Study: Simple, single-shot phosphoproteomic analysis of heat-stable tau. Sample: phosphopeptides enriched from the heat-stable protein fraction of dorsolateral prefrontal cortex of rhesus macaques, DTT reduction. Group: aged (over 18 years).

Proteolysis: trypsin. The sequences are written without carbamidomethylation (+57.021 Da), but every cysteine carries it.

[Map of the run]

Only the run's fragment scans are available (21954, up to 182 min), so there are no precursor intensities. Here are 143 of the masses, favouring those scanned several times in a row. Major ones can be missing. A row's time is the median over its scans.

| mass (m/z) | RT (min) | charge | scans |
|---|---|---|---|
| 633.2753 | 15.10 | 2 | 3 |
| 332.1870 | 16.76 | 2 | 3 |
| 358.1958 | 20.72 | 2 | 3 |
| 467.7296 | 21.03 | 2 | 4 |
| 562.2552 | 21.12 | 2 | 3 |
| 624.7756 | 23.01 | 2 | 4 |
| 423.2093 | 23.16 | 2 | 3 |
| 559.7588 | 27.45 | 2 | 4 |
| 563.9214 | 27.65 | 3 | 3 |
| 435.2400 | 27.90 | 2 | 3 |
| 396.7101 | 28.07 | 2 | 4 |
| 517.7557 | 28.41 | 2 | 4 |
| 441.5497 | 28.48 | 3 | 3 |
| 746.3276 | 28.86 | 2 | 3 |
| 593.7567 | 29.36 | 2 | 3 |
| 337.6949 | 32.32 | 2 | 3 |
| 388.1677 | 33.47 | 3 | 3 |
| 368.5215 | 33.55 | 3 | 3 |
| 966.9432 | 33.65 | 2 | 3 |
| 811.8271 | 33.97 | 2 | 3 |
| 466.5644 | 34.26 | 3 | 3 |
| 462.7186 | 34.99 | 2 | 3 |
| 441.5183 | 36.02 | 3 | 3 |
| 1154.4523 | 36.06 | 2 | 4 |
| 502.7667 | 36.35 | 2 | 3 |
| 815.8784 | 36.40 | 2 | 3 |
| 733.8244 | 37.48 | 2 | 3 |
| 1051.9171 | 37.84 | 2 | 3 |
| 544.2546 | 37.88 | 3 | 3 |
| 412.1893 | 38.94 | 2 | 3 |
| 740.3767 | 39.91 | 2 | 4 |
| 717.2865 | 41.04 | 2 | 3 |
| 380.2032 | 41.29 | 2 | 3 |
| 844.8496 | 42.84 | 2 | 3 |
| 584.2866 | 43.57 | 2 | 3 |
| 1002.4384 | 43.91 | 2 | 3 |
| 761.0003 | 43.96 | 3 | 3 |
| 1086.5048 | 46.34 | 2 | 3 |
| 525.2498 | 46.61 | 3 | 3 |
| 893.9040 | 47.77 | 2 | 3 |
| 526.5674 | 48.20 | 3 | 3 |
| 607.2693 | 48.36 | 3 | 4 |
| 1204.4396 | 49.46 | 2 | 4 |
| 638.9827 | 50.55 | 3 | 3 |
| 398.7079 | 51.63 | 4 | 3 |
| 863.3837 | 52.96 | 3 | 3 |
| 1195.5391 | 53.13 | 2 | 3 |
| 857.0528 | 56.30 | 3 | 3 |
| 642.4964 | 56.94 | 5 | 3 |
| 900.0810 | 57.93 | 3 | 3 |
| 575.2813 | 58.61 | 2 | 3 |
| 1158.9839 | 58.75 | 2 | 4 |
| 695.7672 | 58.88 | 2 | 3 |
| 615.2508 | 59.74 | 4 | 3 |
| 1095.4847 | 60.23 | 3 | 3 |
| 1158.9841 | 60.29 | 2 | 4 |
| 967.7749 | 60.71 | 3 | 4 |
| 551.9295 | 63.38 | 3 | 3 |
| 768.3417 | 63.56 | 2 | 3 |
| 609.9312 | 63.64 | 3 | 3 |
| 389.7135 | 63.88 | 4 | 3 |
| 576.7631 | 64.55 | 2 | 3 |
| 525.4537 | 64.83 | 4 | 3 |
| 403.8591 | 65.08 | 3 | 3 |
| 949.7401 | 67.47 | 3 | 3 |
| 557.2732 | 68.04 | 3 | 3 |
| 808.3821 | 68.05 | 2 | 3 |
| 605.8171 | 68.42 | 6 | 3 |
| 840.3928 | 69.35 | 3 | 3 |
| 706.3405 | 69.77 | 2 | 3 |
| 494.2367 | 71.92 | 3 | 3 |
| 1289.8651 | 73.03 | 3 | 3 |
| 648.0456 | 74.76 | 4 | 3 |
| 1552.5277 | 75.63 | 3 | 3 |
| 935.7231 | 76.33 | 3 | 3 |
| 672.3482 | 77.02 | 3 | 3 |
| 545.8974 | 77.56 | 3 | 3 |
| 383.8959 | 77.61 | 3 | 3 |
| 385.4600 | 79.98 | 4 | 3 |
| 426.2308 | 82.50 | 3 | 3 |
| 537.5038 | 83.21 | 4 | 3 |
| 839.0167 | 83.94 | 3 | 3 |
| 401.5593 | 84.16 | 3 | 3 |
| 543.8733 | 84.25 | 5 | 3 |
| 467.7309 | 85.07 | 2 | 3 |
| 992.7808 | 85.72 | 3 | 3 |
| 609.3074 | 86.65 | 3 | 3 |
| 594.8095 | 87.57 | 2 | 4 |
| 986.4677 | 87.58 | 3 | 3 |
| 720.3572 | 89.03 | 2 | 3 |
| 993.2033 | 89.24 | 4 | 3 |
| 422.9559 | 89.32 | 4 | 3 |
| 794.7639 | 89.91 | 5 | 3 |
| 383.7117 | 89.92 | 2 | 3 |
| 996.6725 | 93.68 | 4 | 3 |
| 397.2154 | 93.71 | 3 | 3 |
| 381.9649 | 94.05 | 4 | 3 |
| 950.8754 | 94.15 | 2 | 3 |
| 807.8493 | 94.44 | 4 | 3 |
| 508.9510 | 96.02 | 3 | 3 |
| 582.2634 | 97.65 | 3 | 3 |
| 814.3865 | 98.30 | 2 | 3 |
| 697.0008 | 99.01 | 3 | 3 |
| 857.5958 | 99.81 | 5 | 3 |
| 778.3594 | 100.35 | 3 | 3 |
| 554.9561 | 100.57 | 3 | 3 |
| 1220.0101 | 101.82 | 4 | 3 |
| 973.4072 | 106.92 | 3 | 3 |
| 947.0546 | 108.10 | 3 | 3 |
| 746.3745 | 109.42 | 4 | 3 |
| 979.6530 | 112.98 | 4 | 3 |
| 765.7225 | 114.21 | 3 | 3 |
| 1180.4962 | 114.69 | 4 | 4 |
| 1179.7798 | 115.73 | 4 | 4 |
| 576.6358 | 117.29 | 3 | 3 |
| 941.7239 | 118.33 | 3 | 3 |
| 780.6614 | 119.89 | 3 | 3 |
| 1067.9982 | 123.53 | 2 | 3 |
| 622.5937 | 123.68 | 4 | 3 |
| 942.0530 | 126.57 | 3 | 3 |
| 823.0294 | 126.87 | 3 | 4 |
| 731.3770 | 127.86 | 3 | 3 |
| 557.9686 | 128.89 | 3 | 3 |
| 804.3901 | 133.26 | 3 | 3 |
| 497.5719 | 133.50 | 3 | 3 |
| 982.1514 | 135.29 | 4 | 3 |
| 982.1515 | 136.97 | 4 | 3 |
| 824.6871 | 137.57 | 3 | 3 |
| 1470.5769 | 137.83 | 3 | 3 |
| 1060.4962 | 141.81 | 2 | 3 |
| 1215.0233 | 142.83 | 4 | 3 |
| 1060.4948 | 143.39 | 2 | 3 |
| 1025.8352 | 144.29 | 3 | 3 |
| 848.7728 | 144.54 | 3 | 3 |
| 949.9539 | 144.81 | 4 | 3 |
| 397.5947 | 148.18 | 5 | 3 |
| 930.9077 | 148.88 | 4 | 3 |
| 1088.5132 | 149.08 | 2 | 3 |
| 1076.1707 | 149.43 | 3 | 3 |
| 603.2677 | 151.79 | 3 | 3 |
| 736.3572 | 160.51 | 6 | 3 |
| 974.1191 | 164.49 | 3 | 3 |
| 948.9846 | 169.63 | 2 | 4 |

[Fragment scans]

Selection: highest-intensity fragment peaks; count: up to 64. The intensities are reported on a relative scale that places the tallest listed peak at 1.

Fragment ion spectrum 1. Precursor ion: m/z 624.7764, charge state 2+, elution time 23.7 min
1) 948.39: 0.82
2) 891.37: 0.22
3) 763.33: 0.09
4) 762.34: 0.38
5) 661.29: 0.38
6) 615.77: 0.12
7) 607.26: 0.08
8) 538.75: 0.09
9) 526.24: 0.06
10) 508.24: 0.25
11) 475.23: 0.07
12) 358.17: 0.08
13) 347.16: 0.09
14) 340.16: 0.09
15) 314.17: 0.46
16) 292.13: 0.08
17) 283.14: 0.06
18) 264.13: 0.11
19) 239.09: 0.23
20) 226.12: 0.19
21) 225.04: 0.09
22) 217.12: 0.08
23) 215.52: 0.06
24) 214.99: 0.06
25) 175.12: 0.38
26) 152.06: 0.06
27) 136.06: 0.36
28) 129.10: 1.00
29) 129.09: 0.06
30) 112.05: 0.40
Labelled peaks: 175.12: y1+ +R, 347.16: y3+ +GD, 475.23: y4+ +Q, 661.29: y6+ +GE, 762.34: y7+ +T, 891.37: y8+ +E, 948.39: y9+ +G, 538.75: y10++ +K, 358.17: b4+, 283.14: b3-H2O+, 340.16: b4-H2O+, 615.77: p-H2O++
Possible identities: {"GDKGETGEQGDR": "firm, 99%"}
Protein: Collagen alpha-1(I) chain preproprotein (COL1A1, F7BJV7)

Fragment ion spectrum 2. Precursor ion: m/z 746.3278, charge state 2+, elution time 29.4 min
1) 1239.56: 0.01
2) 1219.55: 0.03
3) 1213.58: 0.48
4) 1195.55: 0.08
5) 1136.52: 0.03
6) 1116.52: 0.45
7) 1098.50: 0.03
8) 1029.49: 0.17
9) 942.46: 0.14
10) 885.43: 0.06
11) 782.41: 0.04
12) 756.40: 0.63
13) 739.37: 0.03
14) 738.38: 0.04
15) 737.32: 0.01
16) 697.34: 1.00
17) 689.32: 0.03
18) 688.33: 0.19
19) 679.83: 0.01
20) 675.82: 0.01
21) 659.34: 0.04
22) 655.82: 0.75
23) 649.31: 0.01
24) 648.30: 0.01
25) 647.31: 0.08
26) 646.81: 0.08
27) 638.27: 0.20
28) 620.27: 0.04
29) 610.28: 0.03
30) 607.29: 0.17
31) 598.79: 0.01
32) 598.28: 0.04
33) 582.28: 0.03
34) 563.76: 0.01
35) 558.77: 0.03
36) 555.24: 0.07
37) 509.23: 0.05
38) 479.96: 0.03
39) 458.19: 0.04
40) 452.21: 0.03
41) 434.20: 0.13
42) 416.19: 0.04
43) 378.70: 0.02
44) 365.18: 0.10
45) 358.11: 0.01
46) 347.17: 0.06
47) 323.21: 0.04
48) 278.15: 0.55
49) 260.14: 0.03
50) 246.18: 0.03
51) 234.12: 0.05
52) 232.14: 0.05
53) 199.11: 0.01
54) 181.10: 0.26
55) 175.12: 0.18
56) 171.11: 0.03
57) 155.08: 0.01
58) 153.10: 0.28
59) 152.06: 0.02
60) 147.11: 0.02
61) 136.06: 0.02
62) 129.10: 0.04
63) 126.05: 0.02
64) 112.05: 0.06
Labelled peaks: 175.12: y1+ +R, 347.17: y3+ +GD, 434.20: y4+ +S, 659.34: y6+ +PK, 756.40: y7+ +P, 378.70: y7++, 885.43: y8+ +E, 942.46: y9+ +G, 1029.49: y10+ +S, 1116.52: y11+ +S, 558.77: y11++, 1213.58: y12+ +P, 607.29: y12++, 655.82: y13++ +P, 416.19: y4-H2O+, 738.38: y7-H2O+, 739.37: y7-NH3+, 1098.50: y11-H2O+, 598.28: y12-H2O++, 646.81: y13-H2O++, 181.10: b2-H3PO4+, 278.15: b3-H3PO4+, 358.11: b3-H2O+, 365.18: b4-H3PO4+, 452.21: b5-H3PO4+, 509.23: b6-H3PO4+, 638.27: b7-H3PO4+, 1219.55: b13-H3PO4+, 610.28: b13-H3PO4++, 697.34: p-H3PO4++, 737.32: p-H2O++, 323.21: internal PPK, 458.19: internal PSSGE, 555.24: internal PPSSGE, 582.28: internal PPKSGD, 647.31: y13-H2O++ iso1
Possible identities: {"T[Phospho]PPSSGEPPKSGDR": "firm, 99%"}
Protein: a variant or close relative of Microtubule-associated protein tau (MAPT, P57786)

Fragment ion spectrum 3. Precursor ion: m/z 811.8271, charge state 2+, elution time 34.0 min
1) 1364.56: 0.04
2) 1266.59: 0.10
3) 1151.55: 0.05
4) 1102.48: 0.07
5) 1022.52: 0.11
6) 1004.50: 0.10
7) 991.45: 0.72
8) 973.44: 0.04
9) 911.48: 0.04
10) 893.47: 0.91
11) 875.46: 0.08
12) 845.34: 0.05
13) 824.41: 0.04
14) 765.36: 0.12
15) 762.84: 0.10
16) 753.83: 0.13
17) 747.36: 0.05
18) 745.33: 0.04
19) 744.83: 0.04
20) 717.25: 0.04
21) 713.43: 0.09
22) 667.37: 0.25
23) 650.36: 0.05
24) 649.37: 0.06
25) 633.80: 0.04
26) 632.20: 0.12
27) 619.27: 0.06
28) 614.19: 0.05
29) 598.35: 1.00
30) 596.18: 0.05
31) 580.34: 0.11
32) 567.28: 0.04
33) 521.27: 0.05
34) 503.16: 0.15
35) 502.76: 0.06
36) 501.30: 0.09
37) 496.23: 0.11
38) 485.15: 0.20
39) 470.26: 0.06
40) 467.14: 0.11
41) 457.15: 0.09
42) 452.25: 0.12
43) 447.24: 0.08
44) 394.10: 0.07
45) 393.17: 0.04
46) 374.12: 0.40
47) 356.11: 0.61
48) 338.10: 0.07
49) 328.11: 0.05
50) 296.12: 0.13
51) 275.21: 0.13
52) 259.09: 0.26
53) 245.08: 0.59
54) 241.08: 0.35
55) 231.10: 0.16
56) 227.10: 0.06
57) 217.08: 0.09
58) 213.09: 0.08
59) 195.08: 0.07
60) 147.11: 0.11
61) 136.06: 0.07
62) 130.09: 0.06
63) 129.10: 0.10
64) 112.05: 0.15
Labelled peaks: 147.11: y1+ +K, 275.21: y2+ +K, 501.30: y4+ +PE, 598.35: y5+ +P, 765.36: y6+ +S[Phospho], 991.45: y8+ +PE, 496.23: y8++, 1364.56: y11+ +DEE, 259.09: b2+ +EE, 374.12: b3+ +D, 503.16: b4+ +E, 632.20: b5+ +E, 129.10: y1-H2O+, 130.09: y1-NH3+, 580.34: y5-H2O+, 667.37: y6-H3PO4+, 893.47: y8-H3PO4+, 973.44: y8-H2O+, 447.24: y8-H3PO4++, 1022.52: y9-H3PO4+, 1102.48: y9-H2O+, 1151.55: y10-H3PO4+, 1266.59: y11-H3PO4+, 633.80: y11-H3PO4++, 241.08: b2-H2O+, 356.11: b3-H2O+, 485.15: b4-H2O+, 614.19: b5-H2O+, 231.10: a2+, 762.84: p-H3PO4++, 217.08: internal ED-CO, 227.10: internal EP, 245.08: internal ED, 394.10: internal PES[Phospho], 452.25: internal PPEK, 717.25: internal PES[Phospho]PPE
Possible identities: {"EEDEEPES[Phospho]PPEKK": "firm, 99%"}
Protein: Nuclear casein kinase and cyclin dependent kinase substrate 1 (NUCKS1, A0A5F7ZFR6)

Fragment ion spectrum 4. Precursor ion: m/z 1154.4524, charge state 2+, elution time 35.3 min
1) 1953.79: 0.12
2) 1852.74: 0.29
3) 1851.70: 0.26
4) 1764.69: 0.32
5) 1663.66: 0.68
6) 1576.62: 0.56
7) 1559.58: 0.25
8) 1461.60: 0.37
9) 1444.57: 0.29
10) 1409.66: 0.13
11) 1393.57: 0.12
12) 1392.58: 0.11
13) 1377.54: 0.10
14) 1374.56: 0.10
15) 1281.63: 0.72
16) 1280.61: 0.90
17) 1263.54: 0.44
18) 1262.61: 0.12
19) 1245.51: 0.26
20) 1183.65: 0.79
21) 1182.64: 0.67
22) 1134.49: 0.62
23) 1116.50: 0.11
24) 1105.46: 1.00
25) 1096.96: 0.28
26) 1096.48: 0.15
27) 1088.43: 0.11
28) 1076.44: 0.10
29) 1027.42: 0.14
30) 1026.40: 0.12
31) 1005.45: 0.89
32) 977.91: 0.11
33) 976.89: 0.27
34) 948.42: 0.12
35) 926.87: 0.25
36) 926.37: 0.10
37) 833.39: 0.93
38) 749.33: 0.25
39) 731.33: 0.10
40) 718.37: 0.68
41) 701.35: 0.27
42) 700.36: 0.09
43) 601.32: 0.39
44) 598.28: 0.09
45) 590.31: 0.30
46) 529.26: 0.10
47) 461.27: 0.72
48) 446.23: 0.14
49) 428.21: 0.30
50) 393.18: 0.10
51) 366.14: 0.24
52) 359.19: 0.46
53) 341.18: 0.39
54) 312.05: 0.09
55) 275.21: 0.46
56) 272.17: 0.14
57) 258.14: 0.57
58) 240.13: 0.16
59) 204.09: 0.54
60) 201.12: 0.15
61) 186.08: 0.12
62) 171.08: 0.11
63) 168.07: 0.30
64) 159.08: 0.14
Labelled peaks: 275.21: y2+ +KK, 461.27: y4+ +GE, 590.31: y5+ +E, 718.37: y6+ +Q, 833.39: y7+ +D, 948.42: y8+ +D, 1005.45: y9+ +G, 1134.49: y10+ +E, 1263.54: y11+ +E, 1392.58: y12+ +E, 1559.58: y13+ +S[Phospho], 159.08: b2+ +TG, 258.14: b3+ +V, 359.19: b4+ +T, 446.23: b5+ +S, 749.33: b8+ +TSD, 700.36: y6-H2O+, 701.35: y6-NH3+, 1116.50: y10-H2O+, 1245.51: y11-H2O+, 1374.56: y12-H2O+, 1461.60: y13-H3PO4+, 1576.62: y14-H3PO4+, 1663.66: y15-H3PO4+, 1764.69: y16-H3PO4+, 926.37: y17-H3PO4++, 976.89: y18-H3PO4++, 240.13: b3-H2O+, 341.18: b4-H2O+, 428.21: b5-H2O+, 529.26: b6-H2O+, 731.33: b8-H2O+, 1076.44: b11-H3PO4+, 1377.54: b14-H3PO4+, 1105.46: p-H3PO4++, 201.12: internal VT, 1393.57: y12+ iso1
Possible identities: {"TGVTSTSDS[Phospho]EEEGDDQEGEKK": "firm, 99%"}
Protein: PC4 and SFRS1-interacting protein (PSIP1, F6W6Z6)

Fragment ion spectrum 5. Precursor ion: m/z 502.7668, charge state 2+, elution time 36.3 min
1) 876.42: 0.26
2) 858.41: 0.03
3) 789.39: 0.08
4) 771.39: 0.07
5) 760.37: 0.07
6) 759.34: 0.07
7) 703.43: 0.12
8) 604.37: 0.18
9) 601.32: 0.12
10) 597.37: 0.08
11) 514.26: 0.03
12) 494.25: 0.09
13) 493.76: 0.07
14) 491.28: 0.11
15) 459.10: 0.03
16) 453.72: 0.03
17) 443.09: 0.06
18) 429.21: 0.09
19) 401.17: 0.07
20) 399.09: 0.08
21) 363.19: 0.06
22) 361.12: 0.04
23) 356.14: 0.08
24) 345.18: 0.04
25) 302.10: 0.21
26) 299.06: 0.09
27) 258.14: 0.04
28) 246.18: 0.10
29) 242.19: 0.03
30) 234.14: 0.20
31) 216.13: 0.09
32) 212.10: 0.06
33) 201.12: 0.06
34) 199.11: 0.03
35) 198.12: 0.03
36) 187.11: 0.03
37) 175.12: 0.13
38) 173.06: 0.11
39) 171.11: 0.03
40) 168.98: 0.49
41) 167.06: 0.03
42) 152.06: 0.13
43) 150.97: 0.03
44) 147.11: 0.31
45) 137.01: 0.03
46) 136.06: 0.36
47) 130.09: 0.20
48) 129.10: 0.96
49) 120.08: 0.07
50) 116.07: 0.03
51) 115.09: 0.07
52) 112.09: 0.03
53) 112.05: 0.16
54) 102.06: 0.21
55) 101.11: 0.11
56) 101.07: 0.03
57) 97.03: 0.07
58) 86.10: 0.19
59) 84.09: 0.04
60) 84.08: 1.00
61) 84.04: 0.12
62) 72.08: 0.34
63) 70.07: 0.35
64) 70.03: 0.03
Labelled peaks: 147.11: y1+ +K, 234.14: y2+ +S, 363.19: y3+ +E, 491.28: y4+ +K, 604.37: y5+ +I, 703.43: y6+ +V, 173.06: b2+ +DG, 302.10: b3+ +E, 401.17: b4+ +V, 771.39: b7+ +IKE, 858.41: b8+ +S, 129.10: y1-H2O+, 130.09: y1-NH3+, 216.13: y2-H2O+, 345.18: y3-H2O+, 493.76: p-H2O++, 494.25: p-NH3++, 72.08: imm V, 84.04: imm E-H2O, 84.08: imm K-NH3, 86.10: imm L/I, 101.11: imm K, 102.06: imm E
Possible identities: {"DGEVIKESK": "firm, 99%"}
Protein: Glial fibrillary acidic protein (GFAP, I2CYJ9)

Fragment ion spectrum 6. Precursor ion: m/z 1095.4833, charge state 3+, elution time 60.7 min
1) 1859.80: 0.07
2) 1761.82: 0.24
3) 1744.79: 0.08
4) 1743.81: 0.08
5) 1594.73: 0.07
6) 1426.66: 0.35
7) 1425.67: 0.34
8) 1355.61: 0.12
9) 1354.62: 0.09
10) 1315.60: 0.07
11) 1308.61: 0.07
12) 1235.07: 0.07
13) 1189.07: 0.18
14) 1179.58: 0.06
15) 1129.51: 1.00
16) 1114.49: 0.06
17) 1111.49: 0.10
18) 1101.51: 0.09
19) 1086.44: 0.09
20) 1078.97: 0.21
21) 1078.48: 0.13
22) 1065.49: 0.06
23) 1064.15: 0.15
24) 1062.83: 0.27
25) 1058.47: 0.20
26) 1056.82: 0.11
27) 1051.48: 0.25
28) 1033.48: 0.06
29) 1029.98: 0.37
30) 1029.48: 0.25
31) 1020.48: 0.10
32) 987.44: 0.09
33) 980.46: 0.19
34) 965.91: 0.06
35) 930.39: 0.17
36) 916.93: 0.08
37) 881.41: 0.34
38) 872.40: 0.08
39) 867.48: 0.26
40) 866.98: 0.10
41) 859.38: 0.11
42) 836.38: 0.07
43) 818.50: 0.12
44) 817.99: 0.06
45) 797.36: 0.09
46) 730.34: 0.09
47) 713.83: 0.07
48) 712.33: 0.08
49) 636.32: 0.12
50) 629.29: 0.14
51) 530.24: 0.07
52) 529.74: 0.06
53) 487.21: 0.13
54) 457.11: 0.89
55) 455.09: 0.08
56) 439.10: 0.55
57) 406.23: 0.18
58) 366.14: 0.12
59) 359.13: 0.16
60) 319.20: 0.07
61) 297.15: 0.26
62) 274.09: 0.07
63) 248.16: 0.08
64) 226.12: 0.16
Labelled peaks: 248.16: y2+ +TK, 319.20: y3+ +A, 406.23: y4+ +S, 636.32: y6+ +TE, 836.38: y8+ +AE, 980.46: y10+ +GS, 1051.48: y11+ +A, 1179.58: y12+ +K, 1308.61: y13+ +E, 1859.80: y18+, 930.39: y18++, 965.91: y19++ +A, 1078.48: y21++ +PQ, 487.21: b5+, 629.29: b7+ +AA, 730.34: b8+ +T, 859.38: b9+ +E, 987.44: b10+ +Q, 1058.47: b11+ +A, 529.74: b11++, 1129.51: b12+ +A, 1354.62: b14+ +PQ, 1425.67: b15+ +A, 1033.48: y11-H2O+, 797.36: y16-H3PO4++, 1761.82: y18-H3PO4+, 881.41: y18-H3PO4++, 916.93: y19-H3PO4++, 1029.48: y21-H3PO4++, 297.15: b3-H2O+, 712.33: b8-H2O+, 1111.49: b12-H2O+, 1101.51: a12+, 1062.83: p-H3PO4+++, 226.12: internal PQ, 530.24: b11++ iso1, 1029.98: y21-H3PO4++ iso1, 1355.61: b14+ iso1
Possible identities: {"KGEGDAATEQAAPQAPAS[Phospho]SEEKAGSAETESATK": "tentative, 50%", "KGEGDAATEQAAPQAPASS[Phospho]EEKAGSAETESATK": "tentative, 45%"}
Protein: Neuromodulin (EGK_11312, G7MKD0)

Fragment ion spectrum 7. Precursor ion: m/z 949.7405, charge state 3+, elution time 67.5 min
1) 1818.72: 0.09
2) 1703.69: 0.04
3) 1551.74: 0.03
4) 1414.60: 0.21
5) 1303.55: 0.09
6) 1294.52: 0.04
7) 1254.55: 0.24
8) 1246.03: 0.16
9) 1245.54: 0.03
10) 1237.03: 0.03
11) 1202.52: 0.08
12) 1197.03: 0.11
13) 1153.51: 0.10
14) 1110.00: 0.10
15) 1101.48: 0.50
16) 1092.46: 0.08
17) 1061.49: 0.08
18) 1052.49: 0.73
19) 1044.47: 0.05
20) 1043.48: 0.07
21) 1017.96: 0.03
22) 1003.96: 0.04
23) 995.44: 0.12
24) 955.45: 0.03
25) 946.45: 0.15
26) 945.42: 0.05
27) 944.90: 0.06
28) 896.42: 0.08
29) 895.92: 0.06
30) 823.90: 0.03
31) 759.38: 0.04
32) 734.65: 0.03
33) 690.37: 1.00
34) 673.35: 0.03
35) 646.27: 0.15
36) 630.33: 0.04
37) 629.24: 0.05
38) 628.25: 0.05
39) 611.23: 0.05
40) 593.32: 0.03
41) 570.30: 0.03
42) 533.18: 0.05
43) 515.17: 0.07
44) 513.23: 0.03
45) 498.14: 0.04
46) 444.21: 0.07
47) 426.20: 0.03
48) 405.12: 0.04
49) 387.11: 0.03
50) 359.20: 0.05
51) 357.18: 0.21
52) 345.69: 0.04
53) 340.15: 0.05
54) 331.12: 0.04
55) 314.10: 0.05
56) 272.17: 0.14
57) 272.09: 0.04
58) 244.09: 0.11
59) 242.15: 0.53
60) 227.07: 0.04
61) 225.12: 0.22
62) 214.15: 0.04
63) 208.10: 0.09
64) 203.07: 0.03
Labelled peaks: 272.17: y2+ +PR, 359.20: y3+ +S, 593.32: y5+ +PH, 690.37: y6+ +P, 345.69: y6++, 995.44: y18++, 1101.48: y20++ +PD, 242.15: b2+ +LQ, 357.18: b3+ +D, 444.21: b4+ +S, 646.27: b6+ +SD, 673.35: y6-NH3+, 759.38: y7-H3PO4+, 630.33: y12-H3PO4++, 823.90: y15-H3PO4++, 895.92: y17-H3PO4++, 946.45: y18-H3PO4++, 1003.96: y19-H3PO4++, 1052.49: y20-H3PO4++, 1092.46: y20-H2O++, 1110.00: y21-H3PO4++, 1153.51: y22-H3PO4++, 1197.03: y23-H3PO4++, 1254.55: y24-H3PO4++, 1294.52: y24-H2O++, 225.12: b2-NH3+, 340.15: b3-NH3+, 426.20: b4-H2O+, 513.23: b5-H2O+, 628.25: b6-H2O+, 629.24: b6-NH3+, 214.15: a2+, 203.07: internal DS, 244.09: internal QD, 331.12: internal QDS, 405.12: internal DSSD, 896.42: y17-H3PO4++ iso1
Possible identities: {"LQDSSDPDTGSEEEGSSRLS[Phospho]PPHSPR": "good, 85%", "LQDSSDPDTGSEEEGSS[Phospho]RLSPPHSPR": "speculative, 5%", "LQDSSDPDTGSEEEGS[Phospho]SRLSPPHSPR": "speculative, 5%"}
Protein: Rho guanine nucleotide exchange factor 2 (ARHGEF2, F7BYT9)

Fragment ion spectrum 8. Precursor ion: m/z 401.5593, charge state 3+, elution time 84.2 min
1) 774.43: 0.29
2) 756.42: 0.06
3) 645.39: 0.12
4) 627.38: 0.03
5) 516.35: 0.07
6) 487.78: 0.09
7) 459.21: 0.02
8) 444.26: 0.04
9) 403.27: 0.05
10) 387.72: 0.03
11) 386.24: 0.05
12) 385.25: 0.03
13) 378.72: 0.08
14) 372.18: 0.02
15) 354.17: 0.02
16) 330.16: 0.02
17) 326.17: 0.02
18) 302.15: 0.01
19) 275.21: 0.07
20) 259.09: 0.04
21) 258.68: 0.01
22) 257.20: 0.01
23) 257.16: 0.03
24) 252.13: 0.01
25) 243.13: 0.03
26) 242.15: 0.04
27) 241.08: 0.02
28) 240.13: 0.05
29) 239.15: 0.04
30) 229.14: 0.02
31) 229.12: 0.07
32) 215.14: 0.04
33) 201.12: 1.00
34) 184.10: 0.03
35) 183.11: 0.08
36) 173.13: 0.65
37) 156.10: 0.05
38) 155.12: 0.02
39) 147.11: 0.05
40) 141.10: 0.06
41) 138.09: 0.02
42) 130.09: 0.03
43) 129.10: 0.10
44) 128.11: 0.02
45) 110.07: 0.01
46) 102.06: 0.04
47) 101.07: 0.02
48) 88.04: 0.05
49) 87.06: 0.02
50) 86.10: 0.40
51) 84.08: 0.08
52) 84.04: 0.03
Labelled peaks: 147.11: y1+ +K, 275.21: y2+ +K, 403.27: y3+ +Q, 516.35: y4+ +I, 258.68: y4++, 645.39: y5+ +E, 774.43: y6+ +E, 387.72: y6++, 444.26: y7++ +L, 487.78: y8++ +S, 229.12: b2+ +DL, 129.10: y1-H2O+, 130.09: y1-NH3+, 257.20: y2-H2O+, 385.25: y3-H2O+, 386.24: y3-NH3+, 627.38: y5-H2O+, 756.42: y6-H2O+, 378.72: y6-H2O++, 88.04: a1+, 201.12: a2+, 215.14: internal LE-CO, 241.08: internal EE-H2O, 242.15: internal IQ, 243.13: internal LE, 257.16: internal QK, 259.09: internal EE, 330.16: internal SLE, 354.17: internal LEE-H2O, 372.18: internal LEE, 459.21: internal SLEE, 84.04: imm E-H2O, 84.08: imm K-NH3, 86.10: imm L/I, 101.07: imm Q, 102.06: imm E
Possible identities: {"DLSLEEIQKK": "firm, 99%"}
Protein: Stathmin (EGK_00403, G7MHQ3) (or a close relative)

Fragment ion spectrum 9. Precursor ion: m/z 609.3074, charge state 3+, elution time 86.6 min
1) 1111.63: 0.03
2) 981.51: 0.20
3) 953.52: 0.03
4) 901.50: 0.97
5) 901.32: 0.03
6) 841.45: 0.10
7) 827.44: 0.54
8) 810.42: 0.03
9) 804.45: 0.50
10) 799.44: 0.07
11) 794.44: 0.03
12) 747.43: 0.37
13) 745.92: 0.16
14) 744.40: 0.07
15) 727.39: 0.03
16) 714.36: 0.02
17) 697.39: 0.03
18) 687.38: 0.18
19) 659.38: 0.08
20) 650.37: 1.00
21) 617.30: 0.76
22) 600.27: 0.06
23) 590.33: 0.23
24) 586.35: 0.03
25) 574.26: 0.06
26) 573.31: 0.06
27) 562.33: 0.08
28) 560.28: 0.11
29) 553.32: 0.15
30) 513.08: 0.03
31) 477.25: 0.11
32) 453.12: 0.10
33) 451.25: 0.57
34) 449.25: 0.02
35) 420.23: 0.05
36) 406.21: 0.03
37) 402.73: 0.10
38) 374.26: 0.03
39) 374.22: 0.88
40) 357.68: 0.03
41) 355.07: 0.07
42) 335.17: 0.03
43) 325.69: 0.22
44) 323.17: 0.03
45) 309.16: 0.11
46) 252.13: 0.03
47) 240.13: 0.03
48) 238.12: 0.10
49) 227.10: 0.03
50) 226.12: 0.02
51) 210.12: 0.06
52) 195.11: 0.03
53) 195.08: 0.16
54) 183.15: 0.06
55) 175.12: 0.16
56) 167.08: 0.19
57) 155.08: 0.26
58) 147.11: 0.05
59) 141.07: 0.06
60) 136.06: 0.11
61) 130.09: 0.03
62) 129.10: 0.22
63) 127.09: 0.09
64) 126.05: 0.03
Labelled peaks: 175.12: y1+ +R, 553.32: y5+, 650.37: y6+ +P, 325.69: y6++, 747.43: y7+ +P, 374.22: y7++, 804.45: y8+ +G, 402.73: y8++, 901.50: y9+ +P, 451.25: y9++, 1111.63: y11+ +PL, 697.39: y14++ +PQG, 745.92: y15++ +P, 794.44: y16++ +P, 141.07: b2-H3PO4+, 238.12: b3-H3PO4+, 335.17: b4-H3PO4+, 560.28: b6-H3PO4+, 617.30: b7-H3PO4+, 714.36: b8-H3PO4+, 827.44: b9-H3PO4+, 981.51: b11-H3PO4+, 127.09: internal GP-CO, 155.08: internal GP, 195.11: internal PP, 226.12: internal PQ, 252.13: internal PGP, 309.16: internal GPPG, 323.17: internal PPQ, 406.21: internal PGPPG, 420.23: internal PPPQ, 477.25: internal PPPQG, 573.31: internal PPGALH, 590.33: internal PPQGPL
Possible identities: {"AS[Phospho]PPPQGPLPGPPGALHR": "firm, 99%"}
Protein: OTU domain-containing protein 5 (Otud5, Q2YDU3, Rattus norvegicus)

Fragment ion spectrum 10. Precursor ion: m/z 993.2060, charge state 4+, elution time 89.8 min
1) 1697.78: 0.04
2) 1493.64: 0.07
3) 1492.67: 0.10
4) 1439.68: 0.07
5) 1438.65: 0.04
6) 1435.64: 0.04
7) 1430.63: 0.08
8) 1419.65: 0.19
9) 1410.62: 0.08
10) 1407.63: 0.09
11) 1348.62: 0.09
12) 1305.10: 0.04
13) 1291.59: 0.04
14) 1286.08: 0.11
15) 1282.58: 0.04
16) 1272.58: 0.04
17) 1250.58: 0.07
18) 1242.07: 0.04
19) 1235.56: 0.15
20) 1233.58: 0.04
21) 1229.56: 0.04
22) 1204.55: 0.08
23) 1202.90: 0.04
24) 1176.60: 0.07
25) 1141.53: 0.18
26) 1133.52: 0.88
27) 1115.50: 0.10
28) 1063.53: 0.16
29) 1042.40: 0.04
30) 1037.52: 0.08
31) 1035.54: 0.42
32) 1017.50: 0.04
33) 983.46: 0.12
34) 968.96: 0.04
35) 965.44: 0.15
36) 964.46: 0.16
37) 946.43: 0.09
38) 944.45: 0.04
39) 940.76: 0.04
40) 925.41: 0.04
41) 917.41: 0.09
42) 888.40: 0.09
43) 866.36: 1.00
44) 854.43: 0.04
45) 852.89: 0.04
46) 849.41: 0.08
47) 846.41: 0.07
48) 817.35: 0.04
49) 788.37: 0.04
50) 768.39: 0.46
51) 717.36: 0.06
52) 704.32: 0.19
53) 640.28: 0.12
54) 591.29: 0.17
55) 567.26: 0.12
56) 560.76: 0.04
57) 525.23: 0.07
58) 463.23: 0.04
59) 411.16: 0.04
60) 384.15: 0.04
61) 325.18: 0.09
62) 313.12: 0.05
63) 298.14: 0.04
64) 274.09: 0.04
Labelled peaks: 411.16: y3+ +S[Phospho]PK, 866.36: y8+, 965.44: y9+ +V, 1133.52: y11+ +PA, 567.26: y11++, 1204.55: y12+ +A, 1291.59: y13+ +S, 1348.62: y14+ +G, 1435.64: y15+ +S, 1492.67: y16+ +G, 463.23: b4+, 591.29: b5+ +Q, 846.41: b8+ +PSA, 983.46: b9+ +H, 560.76: b10++ +H, 1407.63: b13+ +SAE, 704.32: b13++, 788.37: b15++ +PA, 852.89: b16++ +E, 888.40: b17++ +A, 946.43: b29+++, 768.39: y8-H3PO4+, 1035.54: y11-H3PO4+, 1115.50: y11-H2O+, 1410.62: b29-NH3++, 298.14: internal AEP, 325.18: internal PVQ
Possible identities: {"HEPVQPSAHHSAEPAEAGKAETSEGSGSAPAVPEASAS[Phospho]PK": "good, 95%"}
Protein: Methyl-CpG-binding protein 2 (MECP2, I2CX16)

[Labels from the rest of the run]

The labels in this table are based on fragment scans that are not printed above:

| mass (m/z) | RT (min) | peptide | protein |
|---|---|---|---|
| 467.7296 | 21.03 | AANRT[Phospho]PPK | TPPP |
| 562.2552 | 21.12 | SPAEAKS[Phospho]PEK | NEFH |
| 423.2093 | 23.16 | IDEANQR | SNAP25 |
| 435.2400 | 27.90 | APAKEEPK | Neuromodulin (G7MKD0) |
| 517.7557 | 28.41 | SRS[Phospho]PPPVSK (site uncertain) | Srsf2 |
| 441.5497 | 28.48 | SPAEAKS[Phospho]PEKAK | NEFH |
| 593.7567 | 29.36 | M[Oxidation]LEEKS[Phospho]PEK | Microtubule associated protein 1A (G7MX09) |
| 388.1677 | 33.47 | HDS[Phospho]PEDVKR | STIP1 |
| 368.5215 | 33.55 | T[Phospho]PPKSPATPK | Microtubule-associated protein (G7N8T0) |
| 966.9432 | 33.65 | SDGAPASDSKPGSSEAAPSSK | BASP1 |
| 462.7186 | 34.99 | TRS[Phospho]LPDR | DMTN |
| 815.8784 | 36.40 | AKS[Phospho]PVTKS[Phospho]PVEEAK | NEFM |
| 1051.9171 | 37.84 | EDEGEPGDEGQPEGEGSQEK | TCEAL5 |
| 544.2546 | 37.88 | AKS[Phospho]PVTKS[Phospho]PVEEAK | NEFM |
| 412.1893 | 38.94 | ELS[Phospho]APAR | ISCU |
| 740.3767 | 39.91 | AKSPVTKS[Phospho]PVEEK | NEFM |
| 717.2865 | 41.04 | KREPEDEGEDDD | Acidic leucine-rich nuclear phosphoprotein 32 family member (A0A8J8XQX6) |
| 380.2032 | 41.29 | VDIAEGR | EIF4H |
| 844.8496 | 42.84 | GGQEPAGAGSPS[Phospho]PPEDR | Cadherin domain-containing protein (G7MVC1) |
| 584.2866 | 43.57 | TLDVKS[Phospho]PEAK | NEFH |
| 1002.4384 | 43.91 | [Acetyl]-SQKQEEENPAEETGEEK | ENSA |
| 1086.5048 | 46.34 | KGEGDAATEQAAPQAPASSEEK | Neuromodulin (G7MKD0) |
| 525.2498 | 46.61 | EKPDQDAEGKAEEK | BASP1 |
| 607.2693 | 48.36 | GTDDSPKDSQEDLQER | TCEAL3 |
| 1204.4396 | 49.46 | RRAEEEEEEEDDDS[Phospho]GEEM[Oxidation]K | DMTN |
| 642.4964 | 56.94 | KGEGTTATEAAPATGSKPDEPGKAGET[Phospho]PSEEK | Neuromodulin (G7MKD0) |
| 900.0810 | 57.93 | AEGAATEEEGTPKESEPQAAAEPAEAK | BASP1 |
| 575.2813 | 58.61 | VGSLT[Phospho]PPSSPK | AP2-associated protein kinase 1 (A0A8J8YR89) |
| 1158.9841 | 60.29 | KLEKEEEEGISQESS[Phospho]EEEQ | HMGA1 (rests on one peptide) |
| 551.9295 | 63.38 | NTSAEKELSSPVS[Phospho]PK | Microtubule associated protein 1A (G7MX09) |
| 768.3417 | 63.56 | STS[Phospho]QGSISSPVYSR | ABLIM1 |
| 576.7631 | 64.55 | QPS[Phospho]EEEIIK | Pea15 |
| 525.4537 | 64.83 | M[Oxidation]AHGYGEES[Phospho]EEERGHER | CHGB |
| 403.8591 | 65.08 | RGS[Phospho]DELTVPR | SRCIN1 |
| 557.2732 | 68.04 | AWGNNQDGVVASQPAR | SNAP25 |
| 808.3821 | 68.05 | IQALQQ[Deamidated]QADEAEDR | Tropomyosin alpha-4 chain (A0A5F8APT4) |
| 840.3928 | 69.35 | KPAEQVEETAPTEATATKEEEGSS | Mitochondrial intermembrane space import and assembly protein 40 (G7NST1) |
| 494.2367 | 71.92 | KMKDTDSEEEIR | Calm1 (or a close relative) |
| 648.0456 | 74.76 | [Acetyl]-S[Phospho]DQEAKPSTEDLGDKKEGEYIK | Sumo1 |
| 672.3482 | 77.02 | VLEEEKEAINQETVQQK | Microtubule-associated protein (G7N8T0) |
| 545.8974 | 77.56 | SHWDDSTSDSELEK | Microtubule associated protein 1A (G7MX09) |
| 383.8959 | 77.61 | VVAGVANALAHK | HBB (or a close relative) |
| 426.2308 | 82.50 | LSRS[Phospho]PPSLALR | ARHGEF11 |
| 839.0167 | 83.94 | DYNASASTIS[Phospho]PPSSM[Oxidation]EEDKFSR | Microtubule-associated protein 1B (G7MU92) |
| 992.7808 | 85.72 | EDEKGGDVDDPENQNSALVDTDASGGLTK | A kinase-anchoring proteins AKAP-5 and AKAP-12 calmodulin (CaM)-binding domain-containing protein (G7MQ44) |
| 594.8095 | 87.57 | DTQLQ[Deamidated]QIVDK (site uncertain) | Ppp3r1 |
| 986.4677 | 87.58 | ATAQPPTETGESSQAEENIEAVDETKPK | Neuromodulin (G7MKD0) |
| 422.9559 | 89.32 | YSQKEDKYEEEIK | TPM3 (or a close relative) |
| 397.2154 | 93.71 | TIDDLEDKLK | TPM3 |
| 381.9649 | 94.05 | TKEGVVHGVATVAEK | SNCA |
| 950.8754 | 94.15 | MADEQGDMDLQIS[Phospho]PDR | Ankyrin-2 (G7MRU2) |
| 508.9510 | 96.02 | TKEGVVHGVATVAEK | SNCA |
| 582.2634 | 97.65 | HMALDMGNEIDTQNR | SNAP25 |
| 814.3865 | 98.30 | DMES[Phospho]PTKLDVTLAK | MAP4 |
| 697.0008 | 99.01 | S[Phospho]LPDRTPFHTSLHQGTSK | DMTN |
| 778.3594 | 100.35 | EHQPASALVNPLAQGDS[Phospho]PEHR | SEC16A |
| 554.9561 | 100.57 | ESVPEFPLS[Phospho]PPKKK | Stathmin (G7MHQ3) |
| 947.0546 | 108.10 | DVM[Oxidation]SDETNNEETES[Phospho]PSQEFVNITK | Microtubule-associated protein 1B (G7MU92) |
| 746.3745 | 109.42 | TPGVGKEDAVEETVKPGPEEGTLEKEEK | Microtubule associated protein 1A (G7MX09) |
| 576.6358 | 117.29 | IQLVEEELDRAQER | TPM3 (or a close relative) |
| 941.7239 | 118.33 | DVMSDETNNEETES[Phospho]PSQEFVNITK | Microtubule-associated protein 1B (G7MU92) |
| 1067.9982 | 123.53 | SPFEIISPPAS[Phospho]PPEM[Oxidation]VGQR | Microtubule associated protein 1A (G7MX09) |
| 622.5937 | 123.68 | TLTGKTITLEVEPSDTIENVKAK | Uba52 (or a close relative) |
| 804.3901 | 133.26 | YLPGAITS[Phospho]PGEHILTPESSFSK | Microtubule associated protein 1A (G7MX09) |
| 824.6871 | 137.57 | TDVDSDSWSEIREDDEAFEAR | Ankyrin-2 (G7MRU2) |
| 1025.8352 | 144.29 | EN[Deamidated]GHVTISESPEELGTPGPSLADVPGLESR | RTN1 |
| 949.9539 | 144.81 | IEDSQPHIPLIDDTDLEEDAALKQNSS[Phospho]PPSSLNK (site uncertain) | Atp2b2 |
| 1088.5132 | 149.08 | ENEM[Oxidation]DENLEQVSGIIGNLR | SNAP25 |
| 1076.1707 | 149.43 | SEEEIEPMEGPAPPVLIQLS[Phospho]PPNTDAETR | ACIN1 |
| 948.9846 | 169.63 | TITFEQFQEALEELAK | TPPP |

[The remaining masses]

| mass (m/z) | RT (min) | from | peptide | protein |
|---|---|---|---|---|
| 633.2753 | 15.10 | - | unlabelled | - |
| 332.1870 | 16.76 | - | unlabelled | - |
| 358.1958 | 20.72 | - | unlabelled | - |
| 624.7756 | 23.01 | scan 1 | GDKGETGEQGDR | COL1A1 |
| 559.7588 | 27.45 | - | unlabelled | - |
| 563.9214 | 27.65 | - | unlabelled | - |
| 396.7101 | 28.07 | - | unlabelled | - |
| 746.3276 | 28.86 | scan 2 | T[Phospho]PPSSGEPPKSGDR | a variant or close relative of MAPT |
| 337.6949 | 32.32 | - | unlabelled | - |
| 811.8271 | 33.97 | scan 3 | EEDEEPES[Phospho]PPEKK | NUCKS1 |
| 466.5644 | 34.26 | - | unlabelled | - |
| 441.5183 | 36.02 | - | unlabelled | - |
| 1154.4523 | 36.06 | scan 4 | TGVTSTSDS[Phospho]EEEGDDQEGEKK | PSIP1 |
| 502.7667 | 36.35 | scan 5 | DGEVIKESK | GFAP |
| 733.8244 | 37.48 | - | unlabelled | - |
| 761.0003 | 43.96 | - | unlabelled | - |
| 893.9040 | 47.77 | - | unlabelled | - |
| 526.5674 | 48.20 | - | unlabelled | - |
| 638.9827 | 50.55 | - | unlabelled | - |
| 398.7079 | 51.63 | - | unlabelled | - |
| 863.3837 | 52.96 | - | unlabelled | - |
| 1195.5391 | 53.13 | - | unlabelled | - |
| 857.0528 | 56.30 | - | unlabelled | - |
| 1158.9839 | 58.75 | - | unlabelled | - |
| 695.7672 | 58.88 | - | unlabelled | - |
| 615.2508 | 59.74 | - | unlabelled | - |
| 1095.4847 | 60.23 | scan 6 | KGEGDAATEQAAPQAPAS[Phospho]SEEKAGSAETESATK (site uncertain) | Neuromodulin (G7MKD0) |
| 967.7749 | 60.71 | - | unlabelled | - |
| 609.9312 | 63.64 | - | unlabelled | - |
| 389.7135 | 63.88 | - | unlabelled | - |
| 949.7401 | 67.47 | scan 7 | LQDSSDPDTGSEEEGSSRLS[Phospho]PPHSPR (site uncertain) | ARHGEF2 |
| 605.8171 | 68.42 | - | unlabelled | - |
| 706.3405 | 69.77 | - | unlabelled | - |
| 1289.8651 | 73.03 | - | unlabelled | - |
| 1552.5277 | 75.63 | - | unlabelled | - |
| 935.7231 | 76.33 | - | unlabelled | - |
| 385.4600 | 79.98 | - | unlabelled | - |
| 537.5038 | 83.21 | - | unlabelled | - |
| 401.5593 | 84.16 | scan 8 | DLSLEEIQKK | Stathmin (G7MHQ3) (or a close relative) |
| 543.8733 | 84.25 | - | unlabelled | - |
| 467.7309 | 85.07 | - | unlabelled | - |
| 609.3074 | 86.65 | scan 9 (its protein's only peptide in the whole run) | AS[Phospho]PPPQGPLPGPPGALHR | Otud5 (rests on one peptide) |
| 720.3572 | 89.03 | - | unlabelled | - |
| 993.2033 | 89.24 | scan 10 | HEPVQPSAHHSAEPAEAGKAETSEGSGSAPAVPEASAS[Phospho]PK | MECP2 |
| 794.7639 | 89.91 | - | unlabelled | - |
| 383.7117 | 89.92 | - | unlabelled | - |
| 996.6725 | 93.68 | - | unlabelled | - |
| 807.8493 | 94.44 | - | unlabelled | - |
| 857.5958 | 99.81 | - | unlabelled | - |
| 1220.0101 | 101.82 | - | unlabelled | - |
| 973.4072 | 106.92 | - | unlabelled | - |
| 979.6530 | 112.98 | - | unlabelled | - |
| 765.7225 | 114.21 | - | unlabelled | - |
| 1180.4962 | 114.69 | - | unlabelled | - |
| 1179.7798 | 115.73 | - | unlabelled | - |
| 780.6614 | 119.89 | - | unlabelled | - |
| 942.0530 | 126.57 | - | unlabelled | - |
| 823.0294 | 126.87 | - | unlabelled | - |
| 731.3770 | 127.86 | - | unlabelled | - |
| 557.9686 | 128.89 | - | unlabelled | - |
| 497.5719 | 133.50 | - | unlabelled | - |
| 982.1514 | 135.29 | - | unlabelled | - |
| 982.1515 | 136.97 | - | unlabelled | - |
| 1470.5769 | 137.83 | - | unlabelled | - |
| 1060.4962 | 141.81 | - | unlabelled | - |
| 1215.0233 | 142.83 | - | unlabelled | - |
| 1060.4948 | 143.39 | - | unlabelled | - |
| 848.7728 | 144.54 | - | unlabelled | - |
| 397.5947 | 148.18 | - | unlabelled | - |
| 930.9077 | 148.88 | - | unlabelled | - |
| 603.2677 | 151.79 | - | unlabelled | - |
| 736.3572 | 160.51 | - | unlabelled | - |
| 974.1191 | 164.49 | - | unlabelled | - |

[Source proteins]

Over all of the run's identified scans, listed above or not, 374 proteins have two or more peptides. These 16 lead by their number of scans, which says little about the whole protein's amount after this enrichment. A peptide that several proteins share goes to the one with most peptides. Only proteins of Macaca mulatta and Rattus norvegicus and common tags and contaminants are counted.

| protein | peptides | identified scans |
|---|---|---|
| Microtubule-associated protein 1B (EGK_16567, G7MU92) | 78 | 547 |
| Microtubule associated protein 1A (EGK_17426, G7MX09) | 76 | 530 |
| Neuromodulin (EGK_11312, G7MKD0) | 32 | 461 |
| Microtubule-associated protein (EGK_04746, G7N8T0) | 96 | 437 |
| Neurofilament medium polypeptide (NEFM, F6XT64) | 37 | 364 |
| Stathmin (EGK_00403, G7MHQ3) | 29 | 290 |
| Ankyrin-2 (EGK_16033, G7MRU2) | 57 | 282 |
| Microtubule-associated protein tau (MAPT, P57786) | 36 | 253 |
| Calmodulin-1 (Calm1, P0DP29, Rattus norvegicus) | 18 | 249 |
| Nuclear casein kinase and cyclin dependent kinase substrate 1 (NUCKS1, A0A5F7ZFR6) | 21 | 220 |
| Bassoon presynaptic cytomatrix protein (BSN, F7G7A7) | 32 | 201 |
| Neurofilament heavy polypeptide (NEFH, A0A5F7ZGF5) | 31 | 175 |
| Dematin (DMTN, I0FPW9) | 12 | 136 |
| Brain abundant membrane attached signal protein 1 (BASP1, H9ERL9) | 19 | 125 |
| Synaptosomal-associated protein 25 (SNAP25, P60877) | 24 | 120 |
| Creatine kinase B-type (CKB, A0A1D5RHN0) | 16 | 112 |